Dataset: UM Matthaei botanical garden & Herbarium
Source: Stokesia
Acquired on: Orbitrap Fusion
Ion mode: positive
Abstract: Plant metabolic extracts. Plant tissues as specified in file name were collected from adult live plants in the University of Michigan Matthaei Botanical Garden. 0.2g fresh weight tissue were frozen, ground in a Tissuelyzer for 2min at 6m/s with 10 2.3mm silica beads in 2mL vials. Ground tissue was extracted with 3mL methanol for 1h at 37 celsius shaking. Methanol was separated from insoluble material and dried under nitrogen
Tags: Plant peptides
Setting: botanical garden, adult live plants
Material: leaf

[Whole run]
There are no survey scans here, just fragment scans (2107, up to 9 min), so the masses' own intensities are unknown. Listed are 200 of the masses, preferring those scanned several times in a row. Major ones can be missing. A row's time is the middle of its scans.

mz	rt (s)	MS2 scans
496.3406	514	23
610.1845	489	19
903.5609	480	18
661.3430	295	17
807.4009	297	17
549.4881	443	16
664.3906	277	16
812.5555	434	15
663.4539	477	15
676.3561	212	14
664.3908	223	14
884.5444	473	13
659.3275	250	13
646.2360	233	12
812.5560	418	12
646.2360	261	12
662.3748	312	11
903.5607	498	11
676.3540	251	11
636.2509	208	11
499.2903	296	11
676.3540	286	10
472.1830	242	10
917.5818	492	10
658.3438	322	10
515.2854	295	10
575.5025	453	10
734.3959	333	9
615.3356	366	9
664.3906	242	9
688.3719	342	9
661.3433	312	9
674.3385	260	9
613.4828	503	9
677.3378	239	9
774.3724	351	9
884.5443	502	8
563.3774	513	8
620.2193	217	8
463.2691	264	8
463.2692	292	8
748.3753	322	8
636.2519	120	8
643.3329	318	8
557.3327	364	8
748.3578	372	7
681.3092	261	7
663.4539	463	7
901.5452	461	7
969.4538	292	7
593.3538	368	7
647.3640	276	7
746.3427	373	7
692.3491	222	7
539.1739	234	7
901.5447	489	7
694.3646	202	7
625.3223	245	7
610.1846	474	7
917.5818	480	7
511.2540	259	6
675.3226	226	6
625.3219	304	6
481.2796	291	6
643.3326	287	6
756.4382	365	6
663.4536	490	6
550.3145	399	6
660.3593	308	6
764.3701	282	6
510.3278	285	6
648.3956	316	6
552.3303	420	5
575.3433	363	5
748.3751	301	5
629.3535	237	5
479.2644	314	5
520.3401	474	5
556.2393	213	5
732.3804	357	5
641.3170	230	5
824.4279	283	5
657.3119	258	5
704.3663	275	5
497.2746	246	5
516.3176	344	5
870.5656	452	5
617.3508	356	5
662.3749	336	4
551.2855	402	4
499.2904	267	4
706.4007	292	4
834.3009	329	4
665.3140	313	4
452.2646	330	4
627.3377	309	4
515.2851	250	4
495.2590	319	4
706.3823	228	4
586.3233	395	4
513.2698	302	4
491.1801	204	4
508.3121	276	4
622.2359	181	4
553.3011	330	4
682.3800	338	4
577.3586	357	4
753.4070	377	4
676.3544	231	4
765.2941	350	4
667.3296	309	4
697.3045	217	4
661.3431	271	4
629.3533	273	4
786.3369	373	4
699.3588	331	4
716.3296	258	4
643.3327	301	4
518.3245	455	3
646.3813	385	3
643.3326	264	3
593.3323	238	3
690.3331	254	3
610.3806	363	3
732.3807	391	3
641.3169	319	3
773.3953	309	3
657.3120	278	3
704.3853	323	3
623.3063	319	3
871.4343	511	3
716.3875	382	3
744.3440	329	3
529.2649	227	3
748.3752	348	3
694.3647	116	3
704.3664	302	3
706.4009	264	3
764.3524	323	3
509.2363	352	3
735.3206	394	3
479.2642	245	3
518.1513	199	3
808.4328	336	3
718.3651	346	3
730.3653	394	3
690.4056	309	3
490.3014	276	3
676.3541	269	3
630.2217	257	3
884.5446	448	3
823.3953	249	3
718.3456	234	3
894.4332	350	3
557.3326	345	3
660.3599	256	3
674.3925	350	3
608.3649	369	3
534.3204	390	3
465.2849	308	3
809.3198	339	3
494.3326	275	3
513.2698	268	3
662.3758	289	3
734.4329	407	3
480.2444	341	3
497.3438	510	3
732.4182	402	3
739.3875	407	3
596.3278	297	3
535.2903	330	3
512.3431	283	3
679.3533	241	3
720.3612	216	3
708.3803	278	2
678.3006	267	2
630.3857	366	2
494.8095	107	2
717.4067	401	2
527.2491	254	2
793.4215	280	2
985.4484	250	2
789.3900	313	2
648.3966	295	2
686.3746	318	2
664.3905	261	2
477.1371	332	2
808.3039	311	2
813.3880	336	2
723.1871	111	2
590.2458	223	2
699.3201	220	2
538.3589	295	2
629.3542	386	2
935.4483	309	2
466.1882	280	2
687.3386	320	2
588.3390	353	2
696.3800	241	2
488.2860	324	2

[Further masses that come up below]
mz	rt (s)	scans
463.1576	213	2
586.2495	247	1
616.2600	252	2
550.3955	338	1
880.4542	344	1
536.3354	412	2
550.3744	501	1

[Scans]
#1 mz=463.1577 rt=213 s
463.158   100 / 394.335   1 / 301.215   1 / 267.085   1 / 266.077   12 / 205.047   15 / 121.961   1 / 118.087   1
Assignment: [M+Na]+ of C21H28O10; best candidate, uncertain: COc1cc(C(O)C(CO)Oc2c(OC)cc(C(O)C(O)CO)cc2OC)ccc1O.
Annotated peaks:
  463.158 = C21H28NaO10+ (precursor)
  267.085 = C11H16NaO6+
  266.077 = C11H15NaO6+•
  205.047 = C9H10NaO4+
Chance of each structure for C21H28O10 [M+Na]+:
  COc1cc(C(O)C(CO)Oc2c(OC)cc(C(O)C(O)CO)cc2OC)ccc1O (0.60)
  none of these (0.40)

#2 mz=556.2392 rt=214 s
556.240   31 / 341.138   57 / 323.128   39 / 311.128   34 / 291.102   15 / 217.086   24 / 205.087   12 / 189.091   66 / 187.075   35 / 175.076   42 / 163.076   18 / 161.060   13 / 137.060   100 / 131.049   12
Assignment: Level 2: C26H34O12 | [M+NH4]+ | COc1cc(C(O)C2COC(c3ccc(OC4OC(CO)C(O)C(O)C4O)c(OC)c3)C2CO)ccc1O No standard was run, so an isomer is possible. Compound class: Lignans, neolignans and related compounds / Lignan glycosides.
Annotated peaks:
  556.240 = C26H38NO12+ (precursor)
  291.102 = C19H15O3+
  217.086 = C13H13O3+
  205.087 = C12H13O3+
  189.091 = C12H13O2+
  187.075 = C12H11O2+
  175.076 = C11H11O2+
  163.076 = C10H11O2+
  137.060 = C8H9O2+

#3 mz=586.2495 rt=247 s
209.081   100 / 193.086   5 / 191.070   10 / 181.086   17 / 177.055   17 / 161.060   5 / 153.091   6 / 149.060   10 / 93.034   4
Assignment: [M+NH4]+ of C27H36O13; a weak lead is Citrusin B, COc1cc(C(O)C(CO)Oc2c(OC)cc(C=CCO)cc2OC)ccc1OC1OC(CO)C(O)C(O)C1O or something close to it.
Annotated peaks:
  209.081 = C11H13O4+
  193.086 = C11H13O3+
  191.070 = C11H11O3+
  181.086 = C10H13O3+
  177.055 = C10H9O3+
  161.060 = C10H9O2+
  153.091 = C9H13O2+
  149.060 = C9H9O2+
  93.034 = C6H5O+
Chance of each structure for C27H36O13 [M+NH4]+:
  Citrusin B, COc1cc(C(O)C(CO)Oc2c(OC)cc(C=CCO)cc2OC)ccc1OC1OC(CO)C(O)C(O)C1O (0.30)
  Guaiacylglycerol beta-sinapyl ether 7-O-glucoside, COc1cc(C(OC2OC(CO)C(O)C(O)C2O)C(CO)Oc2c(OC)cc(C=CCO)cc2OC)ccc1O (0.11)
  COc1cc(C(O)C(CO)Oc2c(OC)cc(C=CCOC3OC(CO)C(O)C(O)C3O)cc2OC)ccc1O (0.03)
  none of these (0.56)

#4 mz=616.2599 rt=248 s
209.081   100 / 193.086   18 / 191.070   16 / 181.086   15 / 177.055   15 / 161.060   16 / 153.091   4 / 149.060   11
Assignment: [M+NH4]+ of C28H38O14; a weak lead is COc1cc(C=CCO)cc(OC)c1OC(CO)C(O)c1cc(OC)c(OC2OC(CO)C(O)C(O)C2O)c(OC)c1 or something close to it. Class: Lignan glycosides.
Annotated peaks:
  209.081 = C11H13O4+
  193.086 = C11H13O3+
  191.070 = C11H11O3+
  181.086 = C10H13O3+
  177.055 = C10H9O3+
  161.060 = C10H9O2+
  153.091 = C9H13O2+
  149.060 = C9H9O2+
Chance of each structure for C28H38O14 [M+NH4]+:
  COc1cc(C=CCO)cc(OC)c1OC(CO)C(O)c1cc(OC)c(OC2OC(CO)C(O)C(O)C2O)c(OC)c1 (0.11)
  COc1cc(C(O)C(COC2OC(CO)C(O)C(O)C2O)Oc2c(OC)cc(C=CCO)cc2OC)cc(OC)c1O (0.09)
  COc1cc(C(O)C(CO)Oc2c(OC)cc(C=CCOC3OC(CO)C(O)C(O)C3O)cc2OC)cc(OC)c1O (0.04)
  COc1cc(C(O)C(COC2C(O)OC(CO)C(O)C2O)Oc2c(OC)cc(C=CCO)cc2OC)cc(OC)c1O (0.03)
  none of these (0.73)

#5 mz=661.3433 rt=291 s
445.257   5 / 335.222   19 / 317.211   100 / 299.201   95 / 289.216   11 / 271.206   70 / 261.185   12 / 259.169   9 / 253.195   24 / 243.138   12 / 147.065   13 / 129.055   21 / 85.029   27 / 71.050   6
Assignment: Ion C32H53O14+, likely [M+H]+ of C32H52O14; structure open. Class: Prenol lipids.
Annotated peaks:
  335.222 = C20H31O4+
  317.211 = C20H29O3+
  299.201 = C20H27O2+
  289.216 = C19H29O2+
  271.206 = C19H27O+
  261.185 = C17H25O2+
  259.169 = C17H23O2+
  253.195 = C19H25+
  243.138 = C16H19O2+
  147.065 = C6H11O4+
  129.055 = C6H9O3+
  85.029 = C4H5O2+
  71.050 = C4H7O+

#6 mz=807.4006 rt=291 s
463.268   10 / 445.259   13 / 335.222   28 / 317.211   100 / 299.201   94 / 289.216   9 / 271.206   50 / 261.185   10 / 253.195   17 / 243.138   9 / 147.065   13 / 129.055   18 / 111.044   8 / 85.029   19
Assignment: Ion C38H63O18+, likely [M+H]+ of C38H62O18; structure open.
Annotated peaks:
  463.268 = C26H39O7+
  445.259 = C26H37O6+
  335.222 = C20H31O4+
  317.211 = C20H29O3+
  299.201 = C20H27O2+
  289.216 = C19H29O2+
  271.206 = C19H27O+
  261.185 = C17H25O2+
  253.195 = C19H25+
  243.138 = C16H19O2+
  147.065 = C6H11O4+
  129.055 = C6H9O3+
  111.044 = C6H7O2+
  85.029 = C4H5O2+

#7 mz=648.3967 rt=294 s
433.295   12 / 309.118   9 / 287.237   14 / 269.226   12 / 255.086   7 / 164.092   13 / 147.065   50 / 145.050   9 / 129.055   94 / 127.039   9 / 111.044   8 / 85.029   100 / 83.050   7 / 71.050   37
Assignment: [M+NH4]+ of C32H54O12; a weak lead is CC1OC(OC2C(OCC3(C)CCCC4(C)C3CCC35CC(CCC34)C(O)(CO)C5)OC(CO)C(O)C2O)C(O)C(O)C1O or something close to it. Class: Prenol lipids.
Annotated peaks:
  309.118 = C12H21O9+
  287.237 = C20H31O+
  269.226 = C20H29+
  255.086 = C12H15O6+
  164.092 = C6H14NO4+
  147.065 = C6H11O4+
  145.050 = C6H9O4+
  129.055 = C6H9O3+
  127.039 = C6H7O3+
  111.044 = C6H7O2+
  85.029 = C4H5O2+
  83.050 = C5H7O+
  71.050 = C4H7O+
Chance of each structure for C32H54O12 [M+NH4]+:
  CC1OC(OC2C(OCC3(C)CCCC4(C)C3CCC35CC(CCC34)C(O)(CO)C5)OC(CO)C(O)C2O)C(O)C(O)C1O (0.22)
  none of these (0.78)

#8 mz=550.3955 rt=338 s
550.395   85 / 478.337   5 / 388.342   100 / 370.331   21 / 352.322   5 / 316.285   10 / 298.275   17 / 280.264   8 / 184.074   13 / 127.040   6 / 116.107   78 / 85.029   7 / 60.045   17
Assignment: A weak lead: HexCer 22:0;O3, C28H55NO9, [M+H]+.
Annotated peaks:
  550.395 = C28H56NO9+ (precursor)
  478.337 = C24H48NO8+
  388.342 = C22H46NO4+
  370.331 = C22H44NO3+
  352.322 = C22H42NO2+
  316.285 = C18H38NO3+
  298.275 = C18H36NO2+
  280.264 = C18H34NO+
  127.040 = C6H7O3+
  116.107 = C6H14NO+
  85.029 = C4H5O2+
  60.045 = C2H6NO+

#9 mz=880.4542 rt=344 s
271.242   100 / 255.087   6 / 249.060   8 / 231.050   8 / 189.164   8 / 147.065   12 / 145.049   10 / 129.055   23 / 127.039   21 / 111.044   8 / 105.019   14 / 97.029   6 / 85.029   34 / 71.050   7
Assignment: [M+NH4]+ of C41H66O19; a weak lead is MalonylHexsose + Hexsose-deoxyHexose + C20H32, C=CC(C)(CCC=C(C)CCC=C(C)CCC=C(C)COC1OC(COC(=O)CC(=O)O)C(O)C(O)C1O)OC1OC(CO)C(OC2OC(C)C(O)C(O)C2O)C(O)C1O or something close to it. Class: Prenol lipids.
Annotated peaks:
  271.242 = C20H31+
  255.087 = C12H15O6+
  249.060 = C9H13O8+
  231.050 = C9H11O7+
  189.164 = C14H21+
  147.065 = C6H11O4+
  145.049 = C6H9O4+
  129.055 = C6H9O3+
  127.039 = C6H7O3+
  111.044 = C6H7O2+
  105.019 = C3H5O4+
  97.029 = C5H5O2+
  85.029 = C4H5O2+
  71.050 = C4H7O+

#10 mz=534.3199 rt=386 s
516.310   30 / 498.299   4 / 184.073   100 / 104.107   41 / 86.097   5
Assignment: Likely the lipid PC 18:2 (C26H48NO8P, [M+H]+).
Annotated peaks:
  516.310 = C26H47NO7P+
  498.299 = C26H45NO6P+
  184.073 = C5H15NO4P+
  104.107 = C5H14NO+
  86.097 = C5H12N+

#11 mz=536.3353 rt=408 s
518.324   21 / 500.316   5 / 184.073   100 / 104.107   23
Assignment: A weak lead: LPC 18:2;O, C26H50NO8P, [M+H]+.
Annotated peaks:
  518.324 = C26H49NO7P+
  500.316 = C26H47NO6P+
  184.073 = C5H15NO4P+
  104.107 = C5H14NO+

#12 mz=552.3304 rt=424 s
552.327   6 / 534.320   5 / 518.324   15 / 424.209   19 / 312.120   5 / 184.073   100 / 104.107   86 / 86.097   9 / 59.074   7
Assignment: A weak lead: LPC 18:2;O2, C26H50NO9P, [M+H]+.
Annotated peaks:
  552.327 = C26H51NO9P+ (precursor)
  534.320 = C26H49NO8P+
  424.209 = C18H35NO8P+
  312.120 = C11H23NO7P+
  184.073 = C5H15NO4P+
  104.107 = C5H14NO+
  86.097 = C5H12N+

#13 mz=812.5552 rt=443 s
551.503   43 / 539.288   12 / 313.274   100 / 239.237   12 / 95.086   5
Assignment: [M+NH4]+ of SQDG 16:0_16:0, C41H78O12S (rule-based lipid annotation).
Annotated peaks:
  551.503 = C35H67O4+
  539.288 = C25H47O10S+
  313.274 = C19H37O3+
  239.237 = C16H31O+
  95.086 = C7H11+

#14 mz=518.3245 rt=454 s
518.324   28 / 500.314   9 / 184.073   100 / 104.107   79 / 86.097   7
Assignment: Lipid: LPC 18:3 (C26H48NO7P, [M+H]+).
Annotated peaks:
  518.324 = C26H49NO7P+ (precursor)
  500.314 = C26H47NO6P+
  184.073 = C5H15NO4P+
  104.107 = C5H14NO+
  86.097 = C5H12N+

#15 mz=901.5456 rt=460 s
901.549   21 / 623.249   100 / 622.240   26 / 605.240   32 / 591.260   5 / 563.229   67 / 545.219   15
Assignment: [M+H]+ of C55H72N4O7; a weak lead is C=CC1=C(C)C2=NC1=CC1=NC(=C(CC)C1=CO)C=c1[nH]c3c(c1C)C(=O)C(O)(C(=O)OC)C=3C1=NC(=C2)C(C)C1CCC(=O)OCC=C(C)CCCC(C)CCCC(C)CCCC(C)C or something close to it.
Annotated peaks:
  901.549 = C55H73N4O7+ (precursor)
  623.249 = C35H35N4O7+
  622.240 = C35H34N4O7+•
  605.240 = C35H33N4O6+
  591.260 = C35H35N4O5+
  563.229 = C33H31N4O5+
  545.219 = C33H29N4O4+

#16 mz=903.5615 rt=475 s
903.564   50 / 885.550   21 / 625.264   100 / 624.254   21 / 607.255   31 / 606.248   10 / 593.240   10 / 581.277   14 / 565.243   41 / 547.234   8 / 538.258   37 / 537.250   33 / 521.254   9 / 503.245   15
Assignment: [M+H]+ of C55H74N4O7; a weak lead is C=Cc1c(C)c2cc3nc(c4c5nc(cc6[nH]c(cc1[nH]2)c(C)c6CC)C(C)=C5C(=O)OC4(O)C(=O)OC)C(CCC(=O)OCC=C(C)CCCC(C)CCCC(C)CCCC(C)C)C3C or something close to it. Class: Tetrapyrroles and derivatives.
Annotated peaks:
  903.564 = C55H75N4O7+ (precursor)
  885.550 = C55H73N4O6+
  625.264 = C35H37N4O7+
  607.255 = C35H35N4O6+
  606.248 = C37H36NO7+
  593.240 = C34H33N4O6+
  581.277 = C34H37N4O5+
  565.243 = C33H33N4O5+
  547.234 = C33H31N4O4+
  537.250 = C32H33N4O4+

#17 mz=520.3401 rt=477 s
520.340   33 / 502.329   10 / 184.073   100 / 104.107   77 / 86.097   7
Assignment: Fragments are those of a lysophosphatidylcholine. Mass fits LPC 18:2, C26H50NO7P, as [M+H]+. Double-bond position and branching are not determined.
Annotated peaks:
  520.340 = C26H51NO7P+ (precursor)
  502.329 = C26H49NO6P+
  184.073 = C5H15NO4P+
  104.107 = C5H14NO+
  86.097 = C5H12N+

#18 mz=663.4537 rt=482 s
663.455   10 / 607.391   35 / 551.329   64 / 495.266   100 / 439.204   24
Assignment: Neutral formula C42H63O4P ([M+H]+); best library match Tris(2,4-di-tert-butylphenyl)phosphate, SMILES c1cc(C(C)(C)C)cc(C(C)(C)C)c1OP(=O)(Oc1ccc(C(C)(C)C)cc1C(C)(C)C)Oc1ccc(C(C)(C)C)cc1C(C)(C)C. (Organic phosphoric acids and derivatives).
Annotated peaks:
  663.455 = C42H64O4P+ (precursor)
  607.391 = C38H56O4P+
  551.329 = C34H48O4P+
  495.266 = C30H40O4P+
  439.204 = C26H32O4P+

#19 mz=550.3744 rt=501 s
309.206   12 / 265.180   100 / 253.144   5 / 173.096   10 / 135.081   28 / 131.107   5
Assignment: [M+NH4]+ of C31H48O7; best candidate, uncertain: CCCCOCCOCC(O)COc1ccc(C(C)(C)c2ccc(OCC(O)COCCCC)cc2)cc1. Class: Benzene and substituted derivatives.
Annotated peaks:
  309.206 = C18H29O4+
  265.180 = C16H25O3+
  253.144 = C14H21O4+
  173.096 = C12H13O+
  135.081 = C9H11O+
  131.107 = C7H15O2+
Chance of each structure for C31H48O7 [M+NH4]+:
  CCCCOCCOCC(O)COc1ccc(C(C)(C)c2ccc(OCC(O)COCCCC)cc2)cc1 (0.65)
  CC(C)COCCOCC(O)COc1ccc(C(C)(C)c2ccc(OCC(O)COCC(C)C)cc2)cc1 (in silico) (0.03)
  none of these (0.32)

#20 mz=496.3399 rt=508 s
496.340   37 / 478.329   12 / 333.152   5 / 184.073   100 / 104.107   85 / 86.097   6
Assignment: Fragments are those of a lysophosphatidylcholine. Mass fits LPC 16:0, C24H50NO7P, as [M+H]+.
Annotated peaks:
  496.340 = C24H51NO7P+ (precursor)
  478.329 = C24H49NO6P+
  184.073 = C5H15NO4P+
  104.107 = C5H14NO+
  86.097 = C5H12N+

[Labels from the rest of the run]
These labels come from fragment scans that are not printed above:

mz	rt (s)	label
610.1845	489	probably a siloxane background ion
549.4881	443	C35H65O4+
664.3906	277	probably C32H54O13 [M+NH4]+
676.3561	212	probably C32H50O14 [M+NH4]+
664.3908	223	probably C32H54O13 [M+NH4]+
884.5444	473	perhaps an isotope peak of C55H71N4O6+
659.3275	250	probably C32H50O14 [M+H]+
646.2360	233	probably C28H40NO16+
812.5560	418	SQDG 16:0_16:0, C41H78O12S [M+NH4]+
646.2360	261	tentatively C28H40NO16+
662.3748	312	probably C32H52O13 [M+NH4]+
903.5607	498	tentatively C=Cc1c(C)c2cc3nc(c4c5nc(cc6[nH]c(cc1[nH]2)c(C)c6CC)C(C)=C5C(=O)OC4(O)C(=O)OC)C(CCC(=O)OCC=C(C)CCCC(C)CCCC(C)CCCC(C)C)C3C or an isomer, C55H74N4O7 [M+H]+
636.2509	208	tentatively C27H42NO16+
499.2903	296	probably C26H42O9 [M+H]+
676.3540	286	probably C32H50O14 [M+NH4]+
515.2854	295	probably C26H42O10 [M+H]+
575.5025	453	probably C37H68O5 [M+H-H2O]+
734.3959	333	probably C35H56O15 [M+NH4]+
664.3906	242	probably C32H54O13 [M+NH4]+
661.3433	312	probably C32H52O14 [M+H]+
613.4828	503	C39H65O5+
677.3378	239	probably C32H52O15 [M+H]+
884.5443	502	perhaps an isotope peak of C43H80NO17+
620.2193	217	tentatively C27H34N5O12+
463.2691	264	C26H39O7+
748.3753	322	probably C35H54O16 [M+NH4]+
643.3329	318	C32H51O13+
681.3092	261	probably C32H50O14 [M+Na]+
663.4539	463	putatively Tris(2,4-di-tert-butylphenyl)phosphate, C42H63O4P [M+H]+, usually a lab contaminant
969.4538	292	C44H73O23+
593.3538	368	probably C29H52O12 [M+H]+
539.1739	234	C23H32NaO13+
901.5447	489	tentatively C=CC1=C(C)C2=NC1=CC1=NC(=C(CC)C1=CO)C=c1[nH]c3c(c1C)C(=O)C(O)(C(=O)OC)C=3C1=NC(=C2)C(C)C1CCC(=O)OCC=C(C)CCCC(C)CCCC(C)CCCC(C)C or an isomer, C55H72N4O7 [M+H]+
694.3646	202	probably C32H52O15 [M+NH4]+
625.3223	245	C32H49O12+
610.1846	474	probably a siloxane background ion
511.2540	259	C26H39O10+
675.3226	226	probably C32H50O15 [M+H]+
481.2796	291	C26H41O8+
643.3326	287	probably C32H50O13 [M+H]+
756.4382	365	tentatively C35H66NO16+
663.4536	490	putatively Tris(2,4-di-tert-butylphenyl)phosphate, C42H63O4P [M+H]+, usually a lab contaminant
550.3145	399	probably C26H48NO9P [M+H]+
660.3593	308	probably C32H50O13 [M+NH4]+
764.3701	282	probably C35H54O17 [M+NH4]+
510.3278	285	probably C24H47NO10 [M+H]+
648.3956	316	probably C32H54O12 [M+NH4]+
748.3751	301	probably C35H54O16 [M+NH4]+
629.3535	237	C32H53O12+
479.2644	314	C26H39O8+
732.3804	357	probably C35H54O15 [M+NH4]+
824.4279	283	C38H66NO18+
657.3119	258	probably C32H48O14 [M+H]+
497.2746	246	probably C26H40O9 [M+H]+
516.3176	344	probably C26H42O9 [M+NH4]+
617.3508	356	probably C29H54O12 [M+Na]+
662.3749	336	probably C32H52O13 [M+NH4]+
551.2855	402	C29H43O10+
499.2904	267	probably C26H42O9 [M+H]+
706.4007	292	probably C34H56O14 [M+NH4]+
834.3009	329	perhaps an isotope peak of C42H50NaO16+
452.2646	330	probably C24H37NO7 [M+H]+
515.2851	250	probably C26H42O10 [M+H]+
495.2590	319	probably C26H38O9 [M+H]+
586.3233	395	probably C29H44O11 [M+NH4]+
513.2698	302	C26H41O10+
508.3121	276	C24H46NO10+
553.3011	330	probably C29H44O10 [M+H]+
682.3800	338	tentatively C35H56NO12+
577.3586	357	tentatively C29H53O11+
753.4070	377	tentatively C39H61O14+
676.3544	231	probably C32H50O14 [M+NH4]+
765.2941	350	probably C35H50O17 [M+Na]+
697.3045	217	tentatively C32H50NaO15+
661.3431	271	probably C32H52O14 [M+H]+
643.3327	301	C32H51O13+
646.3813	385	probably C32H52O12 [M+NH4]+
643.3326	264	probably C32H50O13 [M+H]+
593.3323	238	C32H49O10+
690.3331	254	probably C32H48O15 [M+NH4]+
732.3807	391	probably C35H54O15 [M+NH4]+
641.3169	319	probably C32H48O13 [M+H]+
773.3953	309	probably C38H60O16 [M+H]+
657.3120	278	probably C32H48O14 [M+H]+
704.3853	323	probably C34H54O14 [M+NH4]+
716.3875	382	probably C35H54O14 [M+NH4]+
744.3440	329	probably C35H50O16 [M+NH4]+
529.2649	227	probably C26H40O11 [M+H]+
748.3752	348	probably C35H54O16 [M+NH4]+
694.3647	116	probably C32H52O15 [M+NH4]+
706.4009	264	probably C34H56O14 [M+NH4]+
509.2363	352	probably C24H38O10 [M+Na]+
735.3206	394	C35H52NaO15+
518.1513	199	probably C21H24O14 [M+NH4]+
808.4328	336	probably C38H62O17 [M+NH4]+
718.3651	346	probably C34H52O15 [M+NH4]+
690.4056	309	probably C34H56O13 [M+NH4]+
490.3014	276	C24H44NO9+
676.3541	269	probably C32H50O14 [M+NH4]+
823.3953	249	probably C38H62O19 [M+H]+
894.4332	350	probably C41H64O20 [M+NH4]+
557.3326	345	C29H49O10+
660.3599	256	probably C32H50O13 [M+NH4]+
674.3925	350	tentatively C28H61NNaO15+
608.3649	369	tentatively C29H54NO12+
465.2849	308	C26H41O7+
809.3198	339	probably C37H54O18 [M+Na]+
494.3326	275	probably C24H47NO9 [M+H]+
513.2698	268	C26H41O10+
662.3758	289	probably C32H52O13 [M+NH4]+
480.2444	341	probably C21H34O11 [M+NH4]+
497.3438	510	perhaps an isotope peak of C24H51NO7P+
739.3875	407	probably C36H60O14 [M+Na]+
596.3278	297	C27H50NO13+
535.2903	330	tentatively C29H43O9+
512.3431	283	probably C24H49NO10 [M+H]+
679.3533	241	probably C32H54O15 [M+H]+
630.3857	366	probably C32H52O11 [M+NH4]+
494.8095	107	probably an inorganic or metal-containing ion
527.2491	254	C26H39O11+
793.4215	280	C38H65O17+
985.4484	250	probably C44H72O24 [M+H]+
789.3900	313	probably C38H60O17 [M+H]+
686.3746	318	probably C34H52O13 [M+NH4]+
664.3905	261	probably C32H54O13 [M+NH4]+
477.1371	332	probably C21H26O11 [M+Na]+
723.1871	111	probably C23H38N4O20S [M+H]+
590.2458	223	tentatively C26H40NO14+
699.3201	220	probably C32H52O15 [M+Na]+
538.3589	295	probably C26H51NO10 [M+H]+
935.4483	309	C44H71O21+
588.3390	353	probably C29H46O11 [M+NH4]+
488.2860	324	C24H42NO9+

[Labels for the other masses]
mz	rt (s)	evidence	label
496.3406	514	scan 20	LPC 16:0, C24H50NO7P [M+H]+
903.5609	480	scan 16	tentatively C=Cc1c(C)c2cc3nc(c4c5nc(cc6[nH]c(cc1[nH]2)c(C)c6CC)C(C)=C5C(=O)OC4(O)C(=O)OC)C(CCC(=O)OCC=C(C)CCCC(C)CCCC(C)CCCC(C)C)C3C or an isomer, C55H74N4O7 [M+H]+
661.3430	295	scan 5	probably C32H52O14 [M+H]+
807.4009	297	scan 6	probably C38H62O18 [M+H]+
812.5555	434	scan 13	SQDG 16:0_16:0, C41H78O12S [M+NH4]+
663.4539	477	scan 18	putatively Tris(2,4-di-tert-butylphenyl)phosphate, C42H63O4P [M+H]+, usually a lab contaminant
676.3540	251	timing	probably [M+NH4]+ of the molecule that gives 659.3275 (C32H50O14)
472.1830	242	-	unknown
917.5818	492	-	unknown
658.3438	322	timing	probably [M+NH4]+ of the molecule that gives 641.3169 (C32H48O13)
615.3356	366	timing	probably [M+Na]+ of the molecule that gives 593.3538 (C29H52O12)
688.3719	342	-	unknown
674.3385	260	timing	probably [M+NH4]+ of the molecule that gives 657.3119 (C32H48O14)
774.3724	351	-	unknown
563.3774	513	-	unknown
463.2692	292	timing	probably [M+H-2H2O]+ of the molecule that gives 499.2903 (C26H42O9)
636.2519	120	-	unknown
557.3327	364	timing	probably [M+H-2H2O]+ of the molecule that gives 593.3538 (C29H52O12)
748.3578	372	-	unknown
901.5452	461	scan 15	tentatively C=CC1=C(C)C2=NC1=CC1=NC(=C(CC)C1=CO)C=c1[nH]c3c(c1C)C(=O)C(O)(C(=O)OC)C=3C1=NC(=C2)C(C)C1CCC(=O)OCC=C(C)CCCC(C)CCCC(C)CCCC(C)C or an isomer, C55H72N4O7 [M+H]+
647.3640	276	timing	probably [M+H]+ of the molecule that gives 664.3906 (C32H54O13)
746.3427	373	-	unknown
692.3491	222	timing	probably [M+NH4]+ of the molecule that gives 675.3226 (C32H50O15)
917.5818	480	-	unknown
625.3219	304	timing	probably [M+H-H2O]+ of the molecule that gives 660.3593 (C32H50O13)
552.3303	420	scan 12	tentatively LPC 18:2;O2, C26H50NO9P [M+H]+
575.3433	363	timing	probably [M+H-H2O]+ of the molecule that gives 593.3538 (C29H52O12)
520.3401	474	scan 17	LPC 18:2, C26H50NO7P [M+H]+
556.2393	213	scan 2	putatively COc1cc(C(O)C2COC(c3ccc(OC4OC(CO)C(O)C(O)C4O)c(OC)c3)C2CO)ccc1O or an isomer, C26H34O12 [M+NH4]+
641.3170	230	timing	probably [M+H-H2O]+ of the molecule that gives 676.3544 (C32H50O14)
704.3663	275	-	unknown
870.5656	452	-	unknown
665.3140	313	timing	probably [M+Na]+ of the molecule that gives 660.3593 (C32H50O13)
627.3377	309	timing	probably [M+H-H2O]+ of the molecule that gives 662.3748 (C32H52O13)
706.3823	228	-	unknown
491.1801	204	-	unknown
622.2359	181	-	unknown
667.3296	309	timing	probably [M+Na]+ of the molecule that gives 662.3748 (C32H52O13)
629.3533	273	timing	probably [M+H-H2O]+ of the molecule that gives 664.3906 (C32H54O13)
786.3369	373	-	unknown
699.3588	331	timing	probably [M+H-H2O]+ of the molecule that gives 734.3959 (C35H56O15)
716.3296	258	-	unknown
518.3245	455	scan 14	LPC 18:3, C26H48NO7P [M+H]+
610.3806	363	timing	probably [M+NH4]+ of the molecule that gives 593.3538 (C29H52O12)
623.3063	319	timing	probably [M+H-H2O]+ of the molecule that gives 641.3169 (C32H48O13)
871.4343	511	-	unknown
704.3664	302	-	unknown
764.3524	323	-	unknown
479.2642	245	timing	probably [M+H-2H2O]+ of the molecule that gives 515.2851 (C26H42O10)
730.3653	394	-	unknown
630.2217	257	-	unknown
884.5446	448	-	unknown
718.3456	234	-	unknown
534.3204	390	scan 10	likely PC 18:2, C26H48NO8P [M+H]+
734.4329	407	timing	probably [M+NH4]+ of the molecule that gives 739.3875 (C36H60O14)
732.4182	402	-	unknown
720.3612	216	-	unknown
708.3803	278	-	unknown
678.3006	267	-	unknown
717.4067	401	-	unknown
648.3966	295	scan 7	tentatively CC1OC(OC2C(OCC3(C)CCCC4(C)C3CCC35CC(CCC34)C(O)(CO)C5)OC(CO)C(O)C2O)C(O)C(O)C1O or an isomer, C32H54O12 [M+NH4]+
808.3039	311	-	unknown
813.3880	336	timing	probably [M+Na]+ of the molecule that gives 808.4328 (C38H62O17)
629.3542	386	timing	probably [M+H]+ of the molecule that gives 646.3813 (C32H52O12)
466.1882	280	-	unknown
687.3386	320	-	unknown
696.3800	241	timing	probably [M+NH4]+ of the molecule that gives 679.3533 (C32H54O15)
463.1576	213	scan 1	tentatively COc1cc(C(O)C(CO)Oc2c(OC)cc(C(O)C(O)CO)cc2OC)ccc1O, C21H28O10 [M+Na]+
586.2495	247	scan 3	tentatively Citrusin B or an isomer, C27H36O13 [M+NH4]+
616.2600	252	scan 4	tentatively COc1cc(C=CCO)cc(OC)c1OC(CO)C(O)c1cc(OC)c(OC2OC(CO)C(O)C(O)C2O)c(OC)c1 or an isomer, C28H38O14 [M+NH4]+
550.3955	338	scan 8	tentatively HexCer 22:0;O3, C28H55NO9 [M+H]+
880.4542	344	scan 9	tentatively MalonylHexsose + Hexsose-deoxyHexose + C20H32 or an isomer, C41H66O19 [M+NH4]+
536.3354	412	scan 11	tentatively LPC 18:2;O, C26H50NO8P [M+H]+
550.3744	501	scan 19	tentatively CCCCOCCOCC(O)COc1ccc(C(C)(C)c2ccc(OCC(O)COCCCC)cc2)cc1, C31H48O7 [M+NH4]+, usually a lab contaminant

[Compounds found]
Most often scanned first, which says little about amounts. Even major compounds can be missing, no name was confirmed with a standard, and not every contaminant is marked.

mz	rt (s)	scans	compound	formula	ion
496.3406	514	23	LPC 16:0	C24H50NO7P	[M+H]+
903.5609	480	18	tentatively C=Cc1c(C)c2cc3nc(c4c5nc(cc6[nH]c(cc1[nH]2)c(C)c6CC)C(C)=C5C(=O)OC4(O)C(=O)OC)C(CCC(=O)OCC=C(C)CCCC(C)CCCC(C)CCCC(C)C)C3C or an isomer	C55H74N4O7	[M+H]+
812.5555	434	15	SQDG 16:0_16:0	C41H78O12S	[M+NH4]+
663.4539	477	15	putatively Tris(2,4-di-tert-butylphenyl)phosphate, usually a lab contaminant	C42H63O4P	[M+H]+
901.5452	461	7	tentatively C=CC1=C(C)C2=NC1=CC1=NC(=C(CC)C1=CO)C=c1[nH]c3c(c1C)C(=O)C(O)(C(=O)OC)C=3C1=NC(=C2)C(C)C1CCC(=O)OCC=C(C)CCCC(C)CCCC(C)CCCC(C)C or an isomer	C55H72N4O7	[M+H]+
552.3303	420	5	tentatively LPC 18:2;O2	C26H50NO9P	[M+H]+
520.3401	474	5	LPC 18:2	C26H50NO7P	[M+H]+
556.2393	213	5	putatively COc1cc(C(O)C2COC(c3ccc(OC4OC(CO)C(O)C(O)C4O)c(OC)c3)C2CO)ccc1O or an isomer	C26H34O12	[M+NH4]+
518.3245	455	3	LPC 18:3	C26H48NO7P	[M+H]+
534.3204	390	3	likely PC 18:2	C26H48NO8P	[M+H]+
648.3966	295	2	tentatively CC1OC(OC2C(OCC3(C)CCCC4(C)C3CCC35CC(CCC34)C(O)(CO)C5)OC(CO)C(O)C2O)C(O)C(O)C1O or an isomer	C32H54O12	[M+NH4]+
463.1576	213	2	tentatively COc1cc(C(O)C(CO)Oc2c(OC)cc(C(O)C(O)CO)cc2OC)ccc1O	C21H28O10	[M+Na]+
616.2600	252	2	tentatively COc1cc(C=CCO)cc(OC)c1OC(CO)C(O)c1cc(OC)c(OC2OC(CO)C(O)C(O)C2O)c(OC)c1 or an isomer	C28H38O14	[M+NH4]+
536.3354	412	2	tentatively LPC 18:2;O	C26H50NO8P	[M+H]+
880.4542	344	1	tentatively MalonylHexsose + Hexsose-deoxyHexose + C20H32 or an isomer	C41H66O19	[M+NH4]+
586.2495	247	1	tentatively Citrusin B or an isomer	C27H36O13	[M+NH4]+
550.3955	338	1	tentatively HexCer 22:0;O3	C28H55NO9	[M+H]+
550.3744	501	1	tentatively CCCCOCCOCC(O)COc1ccc(C(C)(C)c2ccc(OCC(O)COCCCC)cc2)cc1, usually a lab contaminant	C31H48O7	[M+NH4]+